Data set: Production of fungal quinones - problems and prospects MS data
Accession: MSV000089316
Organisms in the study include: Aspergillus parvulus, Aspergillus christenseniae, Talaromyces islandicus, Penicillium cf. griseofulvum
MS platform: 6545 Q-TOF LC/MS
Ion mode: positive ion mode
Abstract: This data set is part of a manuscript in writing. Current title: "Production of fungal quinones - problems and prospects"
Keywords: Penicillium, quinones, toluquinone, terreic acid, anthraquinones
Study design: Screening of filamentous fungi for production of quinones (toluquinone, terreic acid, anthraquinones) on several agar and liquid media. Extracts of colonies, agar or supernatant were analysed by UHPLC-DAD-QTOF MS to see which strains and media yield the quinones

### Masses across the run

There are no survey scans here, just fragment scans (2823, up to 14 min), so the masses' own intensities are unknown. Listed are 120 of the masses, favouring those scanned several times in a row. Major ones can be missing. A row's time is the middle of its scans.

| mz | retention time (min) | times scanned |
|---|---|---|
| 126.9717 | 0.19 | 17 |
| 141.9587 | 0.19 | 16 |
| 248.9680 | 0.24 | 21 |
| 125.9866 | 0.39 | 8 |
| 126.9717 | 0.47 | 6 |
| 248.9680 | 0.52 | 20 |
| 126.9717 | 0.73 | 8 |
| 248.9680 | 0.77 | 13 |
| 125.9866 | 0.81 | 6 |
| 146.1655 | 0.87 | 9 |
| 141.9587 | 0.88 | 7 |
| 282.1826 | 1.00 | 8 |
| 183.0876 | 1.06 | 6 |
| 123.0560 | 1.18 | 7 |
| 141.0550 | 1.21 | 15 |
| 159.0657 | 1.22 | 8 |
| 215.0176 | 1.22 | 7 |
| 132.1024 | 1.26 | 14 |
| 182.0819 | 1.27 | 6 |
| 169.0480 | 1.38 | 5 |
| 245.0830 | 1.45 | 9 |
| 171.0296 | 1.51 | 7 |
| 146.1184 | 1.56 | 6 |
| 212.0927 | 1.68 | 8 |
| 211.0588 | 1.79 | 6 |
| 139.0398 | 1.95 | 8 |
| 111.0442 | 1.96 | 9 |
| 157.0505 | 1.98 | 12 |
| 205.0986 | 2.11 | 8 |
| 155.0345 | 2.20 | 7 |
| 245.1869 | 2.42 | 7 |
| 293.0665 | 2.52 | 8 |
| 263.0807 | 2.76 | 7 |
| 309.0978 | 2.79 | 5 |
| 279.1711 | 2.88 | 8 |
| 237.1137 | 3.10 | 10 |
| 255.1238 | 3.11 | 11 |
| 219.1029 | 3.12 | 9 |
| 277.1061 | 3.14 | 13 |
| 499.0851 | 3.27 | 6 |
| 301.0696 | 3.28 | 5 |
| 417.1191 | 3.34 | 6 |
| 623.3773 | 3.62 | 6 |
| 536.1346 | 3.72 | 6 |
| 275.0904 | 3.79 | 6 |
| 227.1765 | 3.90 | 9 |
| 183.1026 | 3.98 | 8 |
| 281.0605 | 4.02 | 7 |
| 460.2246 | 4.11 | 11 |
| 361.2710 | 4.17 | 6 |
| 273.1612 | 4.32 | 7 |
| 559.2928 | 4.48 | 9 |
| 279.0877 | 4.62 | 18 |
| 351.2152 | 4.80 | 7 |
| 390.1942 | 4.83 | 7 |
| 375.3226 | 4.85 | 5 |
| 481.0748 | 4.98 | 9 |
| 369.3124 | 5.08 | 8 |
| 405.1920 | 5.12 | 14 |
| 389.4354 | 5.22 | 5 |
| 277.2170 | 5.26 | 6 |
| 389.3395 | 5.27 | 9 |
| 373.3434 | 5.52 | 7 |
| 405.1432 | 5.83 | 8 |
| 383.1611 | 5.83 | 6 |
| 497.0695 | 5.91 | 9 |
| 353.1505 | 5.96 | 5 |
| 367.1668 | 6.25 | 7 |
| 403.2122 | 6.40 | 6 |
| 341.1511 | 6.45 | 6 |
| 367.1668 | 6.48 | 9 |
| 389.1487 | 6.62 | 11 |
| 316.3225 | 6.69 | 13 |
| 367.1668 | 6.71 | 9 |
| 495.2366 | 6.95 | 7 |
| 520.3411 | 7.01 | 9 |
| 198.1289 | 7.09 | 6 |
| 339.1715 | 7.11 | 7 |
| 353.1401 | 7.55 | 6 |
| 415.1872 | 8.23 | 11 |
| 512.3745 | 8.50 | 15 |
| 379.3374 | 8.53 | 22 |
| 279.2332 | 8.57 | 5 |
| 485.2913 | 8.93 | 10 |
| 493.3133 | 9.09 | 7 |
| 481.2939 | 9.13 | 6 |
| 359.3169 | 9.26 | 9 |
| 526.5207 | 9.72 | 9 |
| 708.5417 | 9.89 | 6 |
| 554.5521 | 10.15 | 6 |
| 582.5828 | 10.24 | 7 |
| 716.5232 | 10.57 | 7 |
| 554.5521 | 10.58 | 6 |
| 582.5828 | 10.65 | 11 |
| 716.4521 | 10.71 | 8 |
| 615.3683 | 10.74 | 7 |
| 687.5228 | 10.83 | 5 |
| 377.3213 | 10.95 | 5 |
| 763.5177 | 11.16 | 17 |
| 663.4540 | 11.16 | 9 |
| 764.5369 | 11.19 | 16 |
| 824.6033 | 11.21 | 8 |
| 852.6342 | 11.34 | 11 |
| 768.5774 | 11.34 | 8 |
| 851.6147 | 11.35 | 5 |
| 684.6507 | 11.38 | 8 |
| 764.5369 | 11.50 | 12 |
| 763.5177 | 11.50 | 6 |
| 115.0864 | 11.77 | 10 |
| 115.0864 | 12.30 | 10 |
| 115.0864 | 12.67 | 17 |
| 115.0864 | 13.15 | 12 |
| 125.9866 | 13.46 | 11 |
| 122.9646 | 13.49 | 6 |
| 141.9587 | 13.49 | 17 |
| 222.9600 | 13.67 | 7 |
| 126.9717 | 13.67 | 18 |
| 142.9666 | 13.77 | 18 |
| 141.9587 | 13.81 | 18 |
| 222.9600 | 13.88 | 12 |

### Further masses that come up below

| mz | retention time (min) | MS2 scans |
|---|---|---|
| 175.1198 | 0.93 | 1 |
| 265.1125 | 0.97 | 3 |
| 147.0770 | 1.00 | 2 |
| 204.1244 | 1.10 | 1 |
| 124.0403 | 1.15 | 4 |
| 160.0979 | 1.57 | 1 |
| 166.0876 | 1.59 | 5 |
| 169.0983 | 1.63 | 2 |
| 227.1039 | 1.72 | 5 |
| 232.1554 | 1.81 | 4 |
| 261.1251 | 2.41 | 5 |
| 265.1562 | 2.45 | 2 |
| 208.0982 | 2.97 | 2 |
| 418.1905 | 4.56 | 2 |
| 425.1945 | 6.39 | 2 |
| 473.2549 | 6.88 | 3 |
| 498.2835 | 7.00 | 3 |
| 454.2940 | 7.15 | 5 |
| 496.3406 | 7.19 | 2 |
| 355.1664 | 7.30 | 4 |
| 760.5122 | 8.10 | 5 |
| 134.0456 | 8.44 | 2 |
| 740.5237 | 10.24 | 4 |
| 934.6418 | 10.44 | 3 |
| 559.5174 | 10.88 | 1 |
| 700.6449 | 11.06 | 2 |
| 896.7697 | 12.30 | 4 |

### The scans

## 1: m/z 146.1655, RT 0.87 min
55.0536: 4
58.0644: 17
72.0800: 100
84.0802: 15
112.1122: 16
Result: [M+H]+, C7H19N3, NCCCCNCCCN, spermidine [level 2].
Fragment ions: m/z 72.0800 C4H10N+ (piece *CCCCN) | m/z 58.0644 C3H8N+ (C4H12N2 lost) | m/z 55.0536 C4H7+

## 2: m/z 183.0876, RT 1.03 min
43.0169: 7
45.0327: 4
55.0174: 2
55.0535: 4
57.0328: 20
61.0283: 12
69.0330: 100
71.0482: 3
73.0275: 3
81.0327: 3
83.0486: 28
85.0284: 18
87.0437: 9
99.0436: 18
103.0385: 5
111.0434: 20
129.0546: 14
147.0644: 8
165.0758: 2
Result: C6H14O6, [M+H]+: Mannitol or an isomer (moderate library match). OCC(O)C(O)C(O)C(O)CO.
Fragment ions: m/z 165.0758 C6H13O5+ (H2O lost) | m/z 147.0644 C6H11O4+ (2 H2O lost) | m/z 129.0546 C6H9O3+ (3 H2O lost) | m/z 111.0434 C6H7O2+ | m/z 103.0385 C4H7O3+ | m/z 99.0436 C5H7O2+ | m/z 87.0437 C4H7O2+ | m/z 85.0284 C4H5O2+ | m/z 83.0486 C5H7O+ | m/z 81.0327 C5H5O+ | m/z 73.0275 C3H5O2+ | m/z 71.0482 C4H7O+ | m/z 69.0330 C4H5O+ | m/z 61.0283 C2H5O2+ | m/z 57.0328 C3H5O+ | m/z 55.0535 C4H7+ | m/z 55.0174 C3H3O+

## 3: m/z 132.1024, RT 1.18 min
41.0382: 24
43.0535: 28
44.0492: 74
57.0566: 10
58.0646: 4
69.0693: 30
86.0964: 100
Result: Tentative: Leucine (C6H13NO2, [M+H]+), CC(C)CC(N)C(=O)O, or a close isomer. The isomer Isoleucine (CCC(C)C(N)C(=O)O) fits about as well.
Fragment ions: m/z 86.0964 C5H12N+ (CH2O2 lost) | m/z 69.0693 C5H9+ (CH5NO2 lost) | m/z 44.0492 C2H6N+ (C4H8O2 lost) | m/z 43.0535 C3H7+ (C3H7NO2 lost) | m/z 41.0382 C3H5+ (C3H9NO2 lost)

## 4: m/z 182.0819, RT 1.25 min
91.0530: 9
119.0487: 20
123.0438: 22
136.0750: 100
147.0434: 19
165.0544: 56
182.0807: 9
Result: Neutral formula C9H11NO3 ([M+H]+); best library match Tyrosine, SMILES NC(Cc1ccc(O)cc1)C(=O)O.
Fragment ions: m/z 182.0807 C9H12NO3+ (precursor) | m/z 165.0544 C9H9O3+ (NH3 lost) | m/z 147.0434 C9H7O2+ (H2O + NH3 lost) | m/z 136.0750 C8H10NO+ (CH2O2 lost) | m/z 123.0438 C7H7O2+ (C2H5NO lost) | m/z 119.0487 C8H7O+ (CH5NO2 lost) | m/z 91.0530 C7H7+ (C2H5NO3 lost)

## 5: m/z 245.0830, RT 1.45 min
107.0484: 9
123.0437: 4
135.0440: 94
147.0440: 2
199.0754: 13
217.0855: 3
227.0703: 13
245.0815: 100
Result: [M+H]+, C14H12O4, Oc1cc(O)cc(C=Cc2ccc(O)c(O)c2)c1, piceatannol [level 2].
Fragment ions: m/z 245.0815 C14H13O4+ (precursor) | m/z 227.0703 C14H11O3+ (H2O lost) | m/z 217.0855 C13H13O3+ (CO lost) | m/z 199.0754 C13H11O2+ (CH2O2 lost) | m/z 135.0440 C8H7O2+ | m/z 123.0437 C7H7O2+ | m/z 107.0484 C7H7O+

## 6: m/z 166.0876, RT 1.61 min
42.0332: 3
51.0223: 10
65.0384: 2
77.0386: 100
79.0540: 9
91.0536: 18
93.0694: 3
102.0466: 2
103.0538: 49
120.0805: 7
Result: Putatively Phenylalanine (C9H11NO2, [M+H]+): NC(Cc1ccccc1)C(=O)O.
Fragment ions: m/z 120.0805 C8H10N+ phenylalanine immonium | m/z 103.0538 C8H7+ (CH5NO2 lost) | m/z 93.0694 C7H9+ (piece *Cc1ccccc1) | m/z 91.0536 C7H7+ benzyl/tropylium | m/z 79.0540 C6H7+ (piece *c1ccccc1) | m/z 77.0386 C6H5+ phenyl | m/z 65.0384 C5H5+ | m/z 51.0223 C4H3+ | m/z 42.0332 C2H4N+

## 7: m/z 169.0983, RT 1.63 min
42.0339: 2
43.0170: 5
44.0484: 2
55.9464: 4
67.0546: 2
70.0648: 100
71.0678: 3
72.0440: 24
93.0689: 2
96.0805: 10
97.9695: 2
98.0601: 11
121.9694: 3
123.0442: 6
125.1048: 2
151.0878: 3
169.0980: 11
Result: Tentatively Cyclo(-Ala-Pro), CC1N=C(O)C2CCCN2C1=O (C8H12N2O2, [M+H]+).
Fragment ions: m/z 169.0980 C8H13N2O2+ (precursor) | m/z 123.0442 C7H7O2+ (CH6N2 lost) | m/z 98.0601 C5H8NO+ (C3H5NO lost) | m/z 96.0805 C6H10N+ (C2H3NO2 lost) | m/z 72.0440 C3H6NO+ (C5H7NO lost) | m/z 70.0648 C4H8N+ (C4H5NO2 lost) | m/z 43.0170 C2H3O+
Ranked candidates for C8H12N2O2 [M+H]+: 0.65 Cyclo(-Ala-Pro), CC1N=C(O)C2CCCN2C1=O | 0.35 not listed

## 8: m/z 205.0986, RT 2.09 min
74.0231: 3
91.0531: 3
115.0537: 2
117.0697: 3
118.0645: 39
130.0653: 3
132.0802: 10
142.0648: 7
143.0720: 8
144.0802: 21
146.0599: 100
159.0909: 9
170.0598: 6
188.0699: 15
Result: Neutral formula C11H12N2O2 ([M+H]+); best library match Tryptophan, SMILES c1ccc2c(CC(N)C(=O)O)c[nH]c2c1.
Fragment ions: m/z 188.0699 C11H10NO2+ (NH3 lost) | m/z 170.0598 C11H8NO+ (H2O + NH3 lost) | m/z 159.0909 C10H11N2+ tryptophan immonium | m/z 146.0599 C9H8NO+ (C2H5NO lost) | m/z 144.0802 C10H10N+ (CH3NO2 lost) | m/z 142.0648 C10H8N+ (CH5NO2 lost) | m/z 132.0802 C9H10N+ (piece *Cc1c[nH]c2ccccc12) | m/z 130.0653 C9H8N+ indolylmethyl (quinolinium) | m/z 118.0645 C8H8N+ (piece *c1c[nH]c2ccccc12) | m/z 117.0697 C9H9+ (C2H4N2O2 lost) | m/z 115.0537 C9H7+ (C2H6N2O2 lost) | m/z 91.0531 C7H7+ | m/z 74.0231 C2H4NO2+

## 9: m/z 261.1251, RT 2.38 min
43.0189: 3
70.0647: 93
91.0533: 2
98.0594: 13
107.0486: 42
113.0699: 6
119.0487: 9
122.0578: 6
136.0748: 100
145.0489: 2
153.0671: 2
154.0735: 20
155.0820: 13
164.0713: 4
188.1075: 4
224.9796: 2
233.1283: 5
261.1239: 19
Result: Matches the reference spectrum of cyclo(tyrosyl-prolyl). Formula C14H16N2O3, ion [M+H]+, structure O=C1C(Cc2ccc(O)cc2)N=C(O)C2CCCN12.
Fragment ions: m/z 261.1239 C14H17N2O3+ (precursor) | m/z 233.1283 C13H17N2O2+ (CO lost) | m/z 188.1075 C12H14NO+ (C2H3NO2 lost) | m/z 155.0820 C7H11N2O2+ (piece *C1N=C(O)C2CCCN2C1=O) | m/z 136.0748 C8H10NO+ tyrosine immonium | m/z 119.0487 C8H7O+ | m/z 113.0699 C5H9N2O+ | m/z 107.0486 C7H7O+ hydroxybenzyl | m/z 98.0594 C5H8NO+ | m/z 70.0647 C4H8N+ pyrrolinium (proline/pyrrolidine immonium)

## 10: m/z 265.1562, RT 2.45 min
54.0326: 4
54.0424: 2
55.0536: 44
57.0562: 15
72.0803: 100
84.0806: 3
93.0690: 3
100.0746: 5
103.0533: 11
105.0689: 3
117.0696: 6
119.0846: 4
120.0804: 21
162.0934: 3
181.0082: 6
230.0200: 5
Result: Neutral formula C14H20N2O3 ([M+H]+); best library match Valylphenylalanine, SMILES O=C(O)C(Cc1ccccc1)NC(=O)C(N)C(C)C.
Fragment ions: m/z 120.0804 C8H10N+ phenylalanine immonium | m/z 103.0533 C8H7+ | m/z 93.0690 C7H9+ (piece *Cc1ccccc1) | m/z 72.0803 C4H10N+ valine immonium | m/z 55.0536 C4H7+

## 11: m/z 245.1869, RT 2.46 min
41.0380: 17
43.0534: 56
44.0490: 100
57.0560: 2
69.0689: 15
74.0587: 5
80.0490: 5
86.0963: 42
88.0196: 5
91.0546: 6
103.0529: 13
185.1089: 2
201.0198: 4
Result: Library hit: Leucylleucine; C12H24N2O3; [M+H]+; CC(C)CC(N)C(O)=NC(CC(C)C)C(=O)O. No standard was run, so an isomer is possible.
Fragment ions: m/z 86.0963 C5H12N+ | m/z 69.0689 C5H9+ | m/z 44.0490 C2H6N+ | m/z 43.0534 C3H7+ | m/z 41.0380 C3H5+

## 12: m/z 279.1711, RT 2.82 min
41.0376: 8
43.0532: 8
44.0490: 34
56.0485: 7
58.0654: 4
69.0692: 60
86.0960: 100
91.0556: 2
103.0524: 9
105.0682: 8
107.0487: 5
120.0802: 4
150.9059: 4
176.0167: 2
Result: Tentative: H-Leu-Phe-OH (C15H22N2O3, [M+H]+), CC(C)CC(N)C(=O)NC(Cc1ccccc1)C(=O)O, or a close isomer.
Fragment ions: m/z 120.0802 C8H10N+ | m/z 103.0524 C8H7+ | m/z 86.0960 C5H12N+ | m/z 69.0692 C5H9+ | m/z 44.0490 C2H6N+ | m/z 43.0532 C3H7+ | m/z 41.0376 C3H5+

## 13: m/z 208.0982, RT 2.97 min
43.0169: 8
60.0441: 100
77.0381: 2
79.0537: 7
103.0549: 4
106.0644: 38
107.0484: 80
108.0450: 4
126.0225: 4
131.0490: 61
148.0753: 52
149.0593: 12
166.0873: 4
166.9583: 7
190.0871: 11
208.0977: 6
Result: Tentatively 3-acetamido-3-phenylpropanoic acid, CC(=O)NC(CC(=O)O)c1ccccc1 (C11H13NO3, [M+H]+).
Fragment ions: m/z 208.0977 C11H14NO3+ (precursor) | m/z 190.0871 C11H12NO2+ (H2O lost) | m/z 149.0593 C9H9O2+ (C2H5NO lost) | m/z 148.0753 C9H10NO+ (C2H4O2 lost) | m/z 131.0490 C9H7O+ (C2H7NO2 lost) | m/z 107.0484 C7H7O+ | m/z 106.0644 C7H8N+ | m/z 79.0537 C6H7+ | m/z 60.0441 C2H6NO+ | m/z 43.0169 C2H3O+
Ranked candidates for C11H13NO3 [M+H]+: 0.62 3-acetamido-3-phenylpropanoic acid, CC(=O)NC(CC(=O)O)c1ccccc1 | 0.38 not listed

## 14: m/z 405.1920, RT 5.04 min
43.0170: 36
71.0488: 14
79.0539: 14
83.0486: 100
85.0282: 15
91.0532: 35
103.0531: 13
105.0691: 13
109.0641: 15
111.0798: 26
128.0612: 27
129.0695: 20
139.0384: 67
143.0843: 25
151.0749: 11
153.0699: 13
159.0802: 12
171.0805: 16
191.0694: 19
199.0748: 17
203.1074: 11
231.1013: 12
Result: Tentative: Asteltoxin C (C22H28O7, [M+H]+), COc1cc(=O)oc(C=CC=CC=CC2OC3OC(C)C(C)(O)C3(C)C2O)c1C, or a close isomer.
Fragment ions: m/z 191.0694 C11H11O3+ | m/z 171.0805 C12H11O+ | m/z 159.0802 C11H11O+ | m/z 153.0699 C12H9+ | m/z 151.0749 C9H11O2+ | m/z 143.0843 C11H11+ | m/z 139.0384 C7H7O3+ | m/z 129.0695 C10H9+ | m/z 111.0798 C7H11O+ | m/z 109.0641 C7H9O+ | m/z 105.0691 C8H9+ | m/z 103.0531 C8H7+ | m/z 91.0532 C7H7+ | m/z 85.0282 C4H5O2+ | m/z 83.0486 C5H7O+ | m/z 79.0539 C6H7+ | m/z 71.0488 C4H7O+ | m/z 43.0170 C2H3O+

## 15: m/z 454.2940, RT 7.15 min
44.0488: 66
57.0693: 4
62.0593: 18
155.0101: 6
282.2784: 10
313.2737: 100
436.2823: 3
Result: LPE 16:0, C21H44NO7P, [M+H]+; lysophosphatidylethanolamine by its class-specific fragments.
Fragment ions: m/z 313.2737 C19H37O3+ | m/z 282.2784 C18H36NO+ | m/z 155.0101 C3H8O5P+ | m/z 62.0593 C2H8NO+ | m/z 44.0488 C2H6N+

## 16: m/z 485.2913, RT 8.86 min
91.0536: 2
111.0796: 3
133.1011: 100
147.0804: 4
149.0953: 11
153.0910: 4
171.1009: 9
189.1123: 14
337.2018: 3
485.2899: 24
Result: C29H40O6, [M+H]+: CCCc1ccc(C2OC(C(O)CO)C3OC(c4ccc(CCC)cc4)OC(CCC)C3O2)cc1 or an isomer (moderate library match).
Fragment ions: m/z 485.2899 C29H41O6+ (precursor) | m/z 153.0910 C9H13O2+ | m/z 149.0953 C10H13O+ | m/z 147.0804 C10H11O+ | m/z 133.1011 C10H13+ | m/z 111.0796 C7H11O+ | m/z 91.0536 C7H7+

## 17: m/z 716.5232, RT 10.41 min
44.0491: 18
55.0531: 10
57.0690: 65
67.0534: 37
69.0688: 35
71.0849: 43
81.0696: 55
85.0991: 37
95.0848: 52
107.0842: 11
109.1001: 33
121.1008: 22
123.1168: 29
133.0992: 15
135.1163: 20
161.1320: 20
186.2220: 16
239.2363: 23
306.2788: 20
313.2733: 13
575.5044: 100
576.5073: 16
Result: PE 34:2, C39H74NO8P, [M+H]+; phosphatidylethanolamine by its class-specific fragments.
Fragment ions: m/z 575.5044 C37H67O4+ | m/z 313.2733 C19H37O3+ | m/z 306.2788 C20H36NO+ | m/z 239.2363 C16H31O+ | m/z 186.2220 C12H28N+ | m/z 161.1320 C12H17+ | m/z 135.1163 C10H15+ | m/z 133.0992 C10H13+ | m/z 123.1168 C9H15+ | m/z 121.1008 C9H13+ | m/z 109.1001 C8H13+ | m/z 107.0842 C8H11+ | m/z 95.0848 C7H11+ | m/z 81.0696 C6H9+ | m/z 71.0849 C5H11+ | m/z 69.0688 C5H9+ | m/z 67.0534 C5H7+ | m/z 57.0690 C4H9+ | m/z 55.0531 C4H7+ | m/z 44.0491 C2H6N+

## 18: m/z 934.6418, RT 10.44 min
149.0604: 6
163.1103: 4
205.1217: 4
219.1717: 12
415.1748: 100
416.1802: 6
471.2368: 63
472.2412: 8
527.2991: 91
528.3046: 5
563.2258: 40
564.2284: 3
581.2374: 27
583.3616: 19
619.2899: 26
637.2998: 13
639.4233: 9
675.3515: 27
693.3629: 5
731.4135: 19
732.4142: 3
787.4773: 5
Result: [M+NH4]+ of C56H84O10, probably CC(C)(C)c1cc(CCC(=O)OCC(CO)(COC(=O)CCc2cc(C(C)(C)C)c(O)c(C(C)(C)C)c2)COC(=O)CCc2cc(C(C)(C)C)c(O)c(C(C)(C)C)c2)cc(C(C)(C)C)c1O.
Fragment ions: m/z 693.3629 C40H53O10+ | m/z 639.4233 C39H59O7+ | m/z 637.2998 C36H45O10+ | m/z 583.3616 C35H51O7+ | m/z 581.2374 C32H37O10+ | m/z 527.2991 C31H43O7+ | m/z 471.2368 C27H35O7+ | m/z 415.1748 C23H27O7+ | m/z 219.1717 C15H23O+ (piece *Cc1cc(C(C)(C)C)c(O)c(C(C)(C)C)c1) | m/z 205.1217 C13H17O2+ | m/z 149.0604 C9H9O2+
Ranked candidates for C56H84O10 [M+NH4]+: 0.74 CC(C)(C)c1cc(CCC(=O)OCC(CO)(COC(=O)CCc2cc(C(C)(C)C)c(O)c(C(C)(C)C)c2)COC(=O)CCc2cc(C(C)(C)C)c(O)c(C(C)(C)C)c2)cc(C(C)(C)C)c1O | 0.26 not listed

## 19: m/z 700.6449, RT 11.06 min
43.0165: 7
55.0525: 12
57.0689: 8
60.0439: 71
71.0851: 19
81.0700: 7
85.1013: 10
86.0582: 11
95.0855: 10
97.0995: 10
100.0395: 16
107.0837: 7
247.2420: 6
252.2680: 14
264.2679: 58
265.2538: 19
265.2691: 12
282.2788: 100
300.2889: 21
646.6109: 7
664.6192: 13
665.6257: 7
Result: Tentatively the lipid Cer 42:0;O5 (C42H85NO6, [M+H]+). A better scan would help confirm this.
Fragment ions: m/z 664.6192 C42H82NO4+ (2 H2O lost) | m/z 646.6109 C42H80NO3+ (3 H2O lost) | m/z 300.2889 C18H38NO2+ | m/z 282.2788 C18H36NO+ | m/z 265.2538 C18H33O+ | m/z 264.2679 C18H34N+ | m/z 252.2680 C17H34N+ | m/z 247.2420 C18H31+ | m/z 107.0837 C8H11+ | m/z 100.0395 C4H6NO2+ | m/z 97.0995 C7H13+ | m/z 95.0855 C7H11+ | m/z 86.0582 C4H8NO+ | m/z 85.1013 C6H13+ | m/z 81.0700 C6H9+ | m/z 71.0851 C5H11+ | m/z 60.0439 C2H6NO+ | m/z 57.0689 C4H9+ | m/z 55.0525 C4H7+ | m/z 43.0165 C2H3O+

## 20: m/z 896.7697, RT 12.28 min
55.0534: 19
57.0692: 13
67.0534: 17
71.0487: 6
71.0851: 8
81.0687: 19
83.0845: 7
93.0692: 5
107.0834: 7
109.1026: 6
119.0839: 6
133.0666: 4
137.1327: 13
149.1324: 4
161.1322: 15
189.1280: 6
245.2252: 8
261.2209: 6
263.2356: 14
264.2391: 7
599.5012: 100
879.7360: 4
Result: Level 3: TG 54:6 | C57H98O6 | [M+NH4]+. Sum composition; the individual chains are not resolved.
Fragment ions: m/z 879.7360 C57H99O6+ (NH3 lost) | m/z 599.5012 C39H67O4+ | m/z 263.2356 C18H31O+ | m/z 261.2209 C18H29O+ | m/z 245.2252 C18H29+ | m/z 189.1280 C13H17O+ | m/z 161.1322 C12H17+ | m/z 149.1324 C11H17+ | m/z 137.1327 C10H17+ | m/z 119.0839 C9H11+ | m/z 93.0692 C7H9+ | m/z 83.0845 C6H11+ | m/z 81.0687 C6H9+ | m/z 71.0851 C5H11+ | m/z 71.0487 C4H7O+ | m/z 67.0534 C5H7+ | m/z 57.0692 C4H9+ | m/z 55.0534 C4H7+

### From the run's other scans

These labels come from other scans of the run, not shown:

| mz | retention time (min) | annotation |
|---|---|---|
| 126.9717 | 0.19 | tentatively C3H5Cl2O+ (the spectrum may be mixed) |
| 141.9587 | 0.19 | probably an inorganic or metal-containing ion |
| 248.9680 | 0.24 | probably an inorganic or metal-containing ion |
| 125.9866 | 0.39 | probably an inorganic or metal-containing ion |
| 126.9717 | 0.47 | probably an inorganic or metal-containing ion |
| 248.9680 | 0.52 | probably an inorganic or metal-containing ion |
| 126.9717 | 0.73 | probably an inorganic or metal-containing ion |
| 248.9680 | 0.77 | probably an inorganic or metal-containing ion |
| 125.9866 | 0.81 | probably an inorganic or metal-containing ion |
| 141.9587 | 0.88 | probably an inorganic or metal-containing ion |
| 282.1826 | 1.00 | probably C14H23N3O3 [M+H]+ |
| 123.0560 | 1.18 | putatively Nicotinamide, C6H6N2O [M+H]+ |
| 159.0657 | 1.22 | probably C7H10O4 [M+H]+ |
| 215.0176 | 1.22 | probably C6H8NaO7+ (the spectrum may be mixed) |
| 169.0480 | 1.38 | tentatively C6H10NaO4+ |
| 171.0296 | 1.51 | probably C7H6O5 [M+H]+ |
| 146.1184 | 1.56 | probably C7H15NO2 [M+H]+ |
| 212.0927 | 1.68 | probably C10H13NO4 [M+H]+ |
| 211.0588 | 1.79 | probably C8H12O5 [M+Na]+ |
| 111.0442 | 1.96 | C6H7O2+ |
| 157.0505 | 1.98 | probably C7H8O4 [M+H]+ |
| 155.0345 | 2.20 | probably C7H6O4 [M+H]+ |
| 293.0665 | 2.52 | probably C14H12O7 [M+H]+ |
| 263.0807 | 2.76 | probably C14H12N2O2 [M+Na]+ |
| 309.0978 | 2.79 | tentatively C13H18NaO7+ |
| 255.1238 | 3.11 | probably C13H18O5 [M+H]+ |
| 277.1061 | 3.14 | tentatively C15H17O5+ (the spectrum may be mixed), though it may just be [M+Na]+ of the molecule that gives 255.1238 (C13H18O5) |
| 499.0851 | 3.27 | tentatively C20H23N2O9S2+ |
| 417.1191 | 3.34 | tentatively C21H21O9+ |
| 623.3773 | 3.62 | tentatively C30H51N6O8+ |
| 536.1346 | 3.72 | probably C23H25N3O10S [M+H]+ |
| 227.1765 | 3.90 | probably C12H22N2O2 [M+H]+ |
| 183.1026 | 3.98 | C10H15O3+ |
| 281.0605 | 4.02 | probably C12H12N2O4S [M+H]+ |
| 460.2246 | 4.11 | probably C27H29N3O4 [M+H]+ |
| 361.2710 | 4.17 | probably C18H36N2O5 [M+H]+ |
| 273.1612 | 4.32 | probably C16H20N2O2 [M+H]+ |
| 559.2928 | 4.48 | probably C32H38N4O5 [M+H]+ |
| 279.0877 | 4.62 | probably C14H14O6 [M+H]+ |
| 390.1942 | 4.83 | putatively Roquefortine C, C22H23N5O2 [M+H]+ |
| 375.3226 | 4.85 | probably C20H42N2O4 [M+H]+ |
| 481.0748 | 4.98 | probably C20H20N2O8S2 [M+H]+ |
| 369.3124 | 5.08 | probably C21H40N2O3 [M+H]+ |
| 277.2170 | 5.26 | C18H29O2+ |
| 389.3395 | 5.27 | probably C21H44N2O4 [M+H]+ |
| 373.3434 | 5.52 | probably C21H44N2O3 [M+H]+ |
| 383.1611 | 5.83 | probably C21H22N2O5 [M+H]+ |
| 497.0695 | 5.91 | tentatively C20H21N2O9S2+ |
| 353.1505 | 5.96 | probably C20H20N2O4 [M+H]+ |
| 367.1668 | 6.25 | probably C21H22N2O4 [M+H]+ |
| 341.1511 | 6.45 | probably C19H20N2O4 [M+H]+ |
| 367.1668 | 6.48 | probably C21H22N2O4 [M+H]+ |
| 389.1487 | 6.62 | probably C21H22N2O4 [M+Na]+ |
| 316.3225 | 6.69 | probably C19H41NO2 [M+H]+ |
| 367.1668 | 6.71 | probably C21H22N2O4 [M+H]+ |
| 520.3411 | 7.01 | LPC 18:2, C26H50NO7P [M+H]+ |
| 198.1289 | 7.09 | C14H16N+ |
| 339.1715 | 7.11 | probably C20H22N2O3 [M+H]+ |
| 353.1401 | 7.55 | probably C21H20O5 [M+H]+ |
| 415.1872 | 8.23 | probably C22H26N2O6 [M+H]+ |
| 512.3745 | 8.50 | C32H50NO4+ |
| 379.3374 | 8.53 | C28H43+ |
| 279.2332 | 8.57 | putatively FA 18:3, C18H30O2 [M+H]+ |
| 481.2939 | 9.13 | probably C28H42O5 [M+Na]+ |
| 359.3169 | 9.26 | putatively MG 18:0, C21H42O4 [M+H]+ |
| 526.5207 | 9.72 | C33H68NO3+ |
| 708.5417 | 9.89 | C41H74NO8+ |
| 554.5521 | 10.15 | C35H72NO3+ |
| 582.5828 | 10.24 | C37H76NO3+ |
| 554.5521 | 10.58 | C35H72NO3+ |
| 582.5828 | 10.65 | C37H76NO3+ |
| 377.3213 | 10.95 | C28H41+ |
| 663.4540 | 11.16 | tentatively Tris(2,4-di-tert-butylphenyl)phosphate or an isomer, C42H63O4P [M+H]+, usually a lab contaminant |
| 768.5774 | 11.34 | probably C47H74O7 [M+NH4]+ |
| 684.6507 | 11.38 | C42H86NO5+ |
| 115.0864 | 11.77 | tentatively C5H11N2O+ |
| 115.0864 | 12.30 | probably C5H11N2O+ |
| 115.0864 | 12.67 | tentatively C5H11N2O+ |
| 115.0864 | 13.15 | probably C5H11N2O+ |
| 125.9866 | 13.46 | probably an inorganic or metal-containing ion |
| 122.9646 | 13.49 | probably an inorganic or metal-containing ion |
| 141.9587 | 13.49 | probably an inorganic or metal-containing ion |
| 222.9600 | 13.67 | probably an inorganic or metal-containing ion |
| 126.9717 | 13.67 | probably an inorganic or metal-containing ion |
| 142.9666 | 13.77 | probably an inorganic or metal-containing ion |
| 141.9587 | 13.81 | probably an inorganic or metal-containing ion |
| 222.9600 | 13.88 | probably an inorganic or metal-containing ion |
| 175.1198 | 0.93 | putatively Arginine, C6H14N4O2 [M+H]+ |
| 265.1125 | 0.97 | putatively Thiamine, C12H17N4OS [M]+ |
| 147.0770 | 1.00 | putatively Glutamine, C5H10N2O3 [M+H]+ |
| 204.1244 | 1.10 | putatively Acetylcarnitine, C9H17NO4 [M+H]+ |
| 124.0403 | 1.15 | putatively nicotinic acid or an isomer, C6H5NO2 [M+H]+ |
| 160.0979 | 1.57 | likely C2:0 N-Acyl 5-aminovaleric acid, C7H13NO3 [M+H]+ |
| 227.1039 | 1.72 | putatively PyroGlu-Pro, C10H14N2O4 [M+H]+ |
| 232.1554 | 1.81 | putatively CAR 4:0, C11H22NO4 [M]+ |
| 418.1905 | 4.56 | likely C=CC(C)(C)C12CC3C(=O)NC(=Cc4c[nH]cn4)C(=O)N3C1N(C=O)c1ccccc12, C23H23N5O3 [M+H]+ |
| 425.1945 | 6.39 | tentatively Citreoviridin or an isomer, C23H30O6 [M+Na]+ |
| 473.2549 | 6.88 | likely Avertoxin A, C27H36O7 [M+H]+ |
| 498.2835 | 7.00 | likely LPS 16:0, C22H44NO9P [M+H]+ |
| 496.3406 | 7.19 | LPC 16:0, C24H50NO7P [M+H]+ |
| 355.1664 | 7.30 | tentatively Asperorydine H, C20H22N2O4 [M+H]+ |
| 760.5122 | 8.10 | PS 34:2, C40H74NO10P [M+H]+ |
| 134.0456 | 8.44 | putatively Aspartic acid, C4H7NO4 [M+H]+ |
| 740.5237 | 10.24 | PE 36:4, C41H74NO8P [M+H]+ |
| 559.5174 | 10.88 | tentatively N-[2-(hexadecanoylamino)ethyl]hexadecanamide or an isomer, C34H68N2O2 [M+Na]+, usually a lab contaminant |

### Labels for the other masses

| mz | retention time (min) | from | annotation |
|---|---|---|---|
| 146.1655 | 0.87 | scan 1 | putatively spermidine, C7H19N3 [M+H]+ |
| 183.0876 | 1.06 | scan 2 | tentatively Mannitol or an isomer, C6H14O6 [M+H]+ |
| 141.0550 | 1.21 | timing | probably [M+H-H2O]+ of the molecule that gives 159.0657 (C7H10O4) |
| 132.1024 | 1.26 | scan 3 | tentatively Leucine or an isomer, C6H13NO2 [M+H]+ |
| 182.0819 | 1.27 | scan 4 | putatively Tyrosine, C9H11NO3 [M+H]+ |
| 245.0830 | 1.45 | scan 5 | putatively piceatannol, C14H12O4 [M+H]+ |
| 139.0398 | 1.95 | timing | probably [M+H-H2O]+ of the molecule that gives 157.0505 (C7H8O4) |
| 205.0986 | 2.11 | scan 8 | putatively Tryptophan, C11H12N2O2 [M+H]+ |
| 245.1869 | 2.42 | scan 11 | putatively Leucylleucine or an isomer, C12H24N2O3 [M+H]+ |
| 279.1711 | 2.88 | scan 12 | tentatively H-Leu-Phe-OH or an isomer, C15H22N2O3 [M+H]+ |
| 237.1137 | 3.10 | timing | probably [M+H-H2O]+ of the molecule that gives 255.1238 (C13H18O5) |
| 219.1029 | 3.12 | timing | probably [M+H-2H2O]+ of the molecule that gives 255.1238 (C13H18O5) |
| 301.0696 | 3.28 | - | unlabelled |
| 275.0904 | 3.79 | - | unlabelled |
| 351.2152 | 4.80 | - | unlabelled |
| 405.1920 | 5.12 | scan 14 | tentatively Asteltoxin C or an isomer, C22H28O7 [M+H]+ |
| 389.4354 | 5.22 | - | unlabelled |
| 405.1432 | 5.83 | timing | probably [M+Na]+ of the molecule that gives 383.1611 (C21H22N2O5) |
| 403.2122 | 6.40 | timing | probably [M+H]+ of the molecule that gives 425.1945 (tentatively Citreoviridin or an isomer) |
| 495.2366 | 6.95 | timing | probably [M+Na]+ of the molecule that gives 473.2549 (likely Avertoxin A) |
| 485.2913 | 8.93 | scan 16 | tentatively CCCc1ccc(C2OC(C(O)CO)C3OC(c4ccc(CCC)cc4)OC(CCC)C3O2)cc1 or an isomer, C29H40O6 [M+H]+ |
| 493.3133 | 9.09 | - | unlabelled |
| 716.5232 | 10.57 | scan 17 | PE 34:2, C39H74NO8P [M+H]+ |
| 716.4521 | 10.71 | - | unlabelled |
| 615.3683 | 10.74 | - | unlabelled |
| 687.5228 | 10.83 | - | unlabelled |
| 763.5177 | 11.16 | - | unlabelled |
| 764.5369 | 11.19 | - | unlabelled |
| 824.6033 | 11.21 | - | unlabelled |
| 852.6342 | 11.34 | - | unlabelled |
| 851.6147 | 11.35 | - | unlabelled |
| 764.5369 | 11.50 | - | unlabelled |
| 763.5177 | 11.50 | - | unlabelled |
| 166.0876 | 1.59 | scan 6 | putatively Phenylalanine, C9H11NO2 [M+H]+ |
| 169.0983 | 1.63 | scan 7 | tentatively Cyclo(-Ala-Pro), C8H12N2O2 [M+H]+ |
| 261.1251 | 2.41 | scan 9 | putatively cyclo(tyrosyl-prolyl), C14H16N2O3 [M+H]+ |
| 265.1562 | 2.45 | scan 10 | putatively Valylphenylalanine, C14H20N2O3 [M+H]+ |
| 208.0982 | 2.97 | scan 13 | tentatively 3-acetamido-3-phenylpropanoic acid, C11H13NO3 [M+H]+ |
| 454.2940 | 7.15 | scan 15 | LPE 16:0, C21H44NO7P [M+H]+ |
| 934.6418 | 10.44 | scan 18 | likely CC(C)(C)c1cc(CCC(=O)OCC(CO)(COC(=O)CCc2cc(C(C)(C)C)c(O)c(C(C)(C)C)c2)COC(=O)CCc2cc(C(C)(C)C)c(O)c(C(C)(C)C)c2)cc(C(C)(C)C)c1O, C56H84O10 [M+NH4]+, usually a lab contaminant |
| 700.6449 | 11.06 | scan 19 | tentatively Cer 42:0;O5, C42H85NO6 [M+H]+ |
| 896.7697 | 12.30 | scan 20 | TG 54:6, C57H98O6 [M+NH4]+ |

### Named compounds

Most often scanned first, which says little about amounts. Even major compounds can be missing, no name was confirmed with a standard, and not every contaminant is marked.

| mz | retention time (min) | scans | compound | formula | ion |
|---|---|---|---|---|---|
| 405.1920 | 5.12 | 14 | tentatively Asteltoxin C or an isomer | C22H28O7 | [M+H]+ |
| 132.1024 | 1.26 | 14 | tentatively Leucine or an isomer | C6H13NO2 | [M+H]+ |
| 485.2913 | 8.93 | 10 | tentatively CCCc1ccc(C2OC(C(O)CO)C3OC(c4ccc(CCC)cc4)OC(CCC)C3O2)cc1 or an isomer | C29H40O6 | [M+H]+ |
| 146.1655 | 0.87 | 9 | putatively spermidine | C7H19N3 | [M+H]+ |
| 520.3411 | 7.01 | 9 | LPC 18:2 | C26H50NO7P | [M+H]+ |
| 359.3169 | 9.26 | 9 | putatively MG 18:0 | C21H42O4 | [M+H]+ |
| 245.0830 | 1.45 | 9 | putatively piceatannol | C14H12O4 | [M+H]+ |
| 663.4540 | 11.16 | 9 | tentatively Tris(2,4-di-tert-butylphenyl)phosphate or an isomer, usually a lab contaminant | C42H63O4P | [M+H]+ |
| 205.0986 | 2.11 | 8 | putatively Tryptophan | C11H12N2O2 | [M+H]+ |
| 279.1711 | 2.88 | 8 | tentatively H-Leu-Phe-OH or an isomer | C15H22N2O3 | [M+H]+ |
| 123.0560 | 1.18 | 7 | putatively Nicotinamide | C6H6N2O | [M+H]+ |
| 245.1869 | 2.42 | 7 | putatively Leucylleucine or an isomer | C12H24N2O3 | [M+H]+ |
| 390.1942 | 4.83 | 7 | putatively Roquefortine C | C22H23N5O2 | [M+H]+ |
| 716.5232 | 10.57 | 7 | PE 34:2 | C39H74NO8P | [M+H]+ |
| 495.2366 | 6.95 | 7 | likely Avertoxin A | C27H36O7 | probably [M+Na]+ |
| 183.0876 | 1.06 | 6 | tentatively Mannitol or an isomer | C6H14O6 | [M+H]+ |
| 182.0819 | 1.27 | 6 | putatively Tyrosine | C9H11NO3 | [M+H]+ |
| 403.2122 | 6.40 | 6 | tentatively Citreoviridin or an isomer | C23H30O6 | probably [M+H]+ |
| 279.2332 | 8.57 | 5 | putatively FA 18:3 | C18H30O2 | [M+H]+ |
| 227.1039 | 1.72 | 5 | putatively PyroGlu-Pro | C10H14N2O4 | [M+H]+ |
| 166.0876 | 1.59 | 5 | putatively Phenylalanine | C9H11NO2 | [M+H]+ |
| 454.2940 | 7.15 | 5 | LPE 16:0 | C21H44NO7P | [M+H]+ |
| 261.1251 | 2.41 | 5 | putatively cyclo(tyrosyl-prolyl) | C14H16N2O3 | [M+H]+ |
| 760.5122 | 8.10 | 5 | PS 34:2 | C40H74NO10P | [M+H]+ |
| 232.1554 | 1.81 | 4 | putatively CAR 4:0 | C11H22NO4 | [M]+ |
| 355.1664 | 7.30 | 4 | tentatively Asperorydine H | C20H22N2O4 | [M+H]+ |
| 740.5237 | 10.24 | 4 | PE 36:4 | C41H74NO8P | [M+H]+ |
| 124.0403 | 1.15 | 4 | putatively nicotinic acid or an isomer | C6H5NO2 | [M+H]+ |
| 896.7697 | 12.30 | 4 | TG 54:6 | C57H98O6 | [M+NH4]+ |
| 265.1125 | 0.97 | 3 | putatively Thiamine | C12H17N4OS | [M]+ |
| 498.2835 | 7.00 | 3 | likely LPS 16:0 | C22H44NO9P | [M+H]+ |
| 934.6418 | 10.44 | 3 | likely CC(C)(C)c1cc(CCC(=O)OCC(CO)(COC(=O)CCc2cc(C(C)(C)C)c(O)c(C(C)(C)C)c2)COC(=O)CCc2cc(C(C)(C)C)c(O)c(C(C)(C)C)c2)cc(C(C)(C)C)c1O, usually a lab contaminant | C56H84O10 | [M+NH4]+ |
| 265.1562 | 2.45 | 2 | putatively Valylphenylalanine | C14H20N2O3 | [M+H]+ |
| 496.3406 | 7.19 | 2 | LPC 16:0 | C24H50NO7P | [M+H]+ |
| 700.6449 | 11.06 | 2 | tentatively Cer 42:0;O5 | C42H85NO6 | [M+H]+ |
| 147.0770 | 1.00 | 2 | putatively Glutamine | C5H10N2O3 | [M+H]+ |
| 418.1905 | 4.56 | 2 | likely C=CC(C)(C)C12CC3C(=O)NC(=Cc4c[nH]cn4)C(=O)N3C1N(C=O)c1ccccc12 | C23H23N5O3 | [M+H]+ |
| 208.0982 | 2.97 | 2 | tentatively 3-acetamido-3-phenylpropanoic acid | C11H13NO3 | [M+H]+ |
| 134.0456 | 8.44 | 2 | putatively Aspartic acid | C4H7NO4 | [M+H]+ |
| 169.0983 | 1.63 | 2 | tentatively Cyclo(-Ala-Pro) | C8H12N2O2 | [M+H]+ |
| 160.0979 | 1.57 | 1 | likely C2:0 N-Acyl 5-aminovaleric acid | C7H13NO3 | [M+H]+ |
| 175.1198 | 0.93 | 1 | putatively Arginine | C6H14N4O2 | [M+H]+ |
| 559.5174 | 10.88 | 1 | tentatively N-[2-(hexadecanoylamino)ethyl]hexadecanamide or an isomer, usually a lab contaminant | C34H68N2O2 | [M+Na]+ |
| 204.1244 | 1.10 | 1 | putatively Acetylcarnitine | C9H17NO4 | [M+H]+ |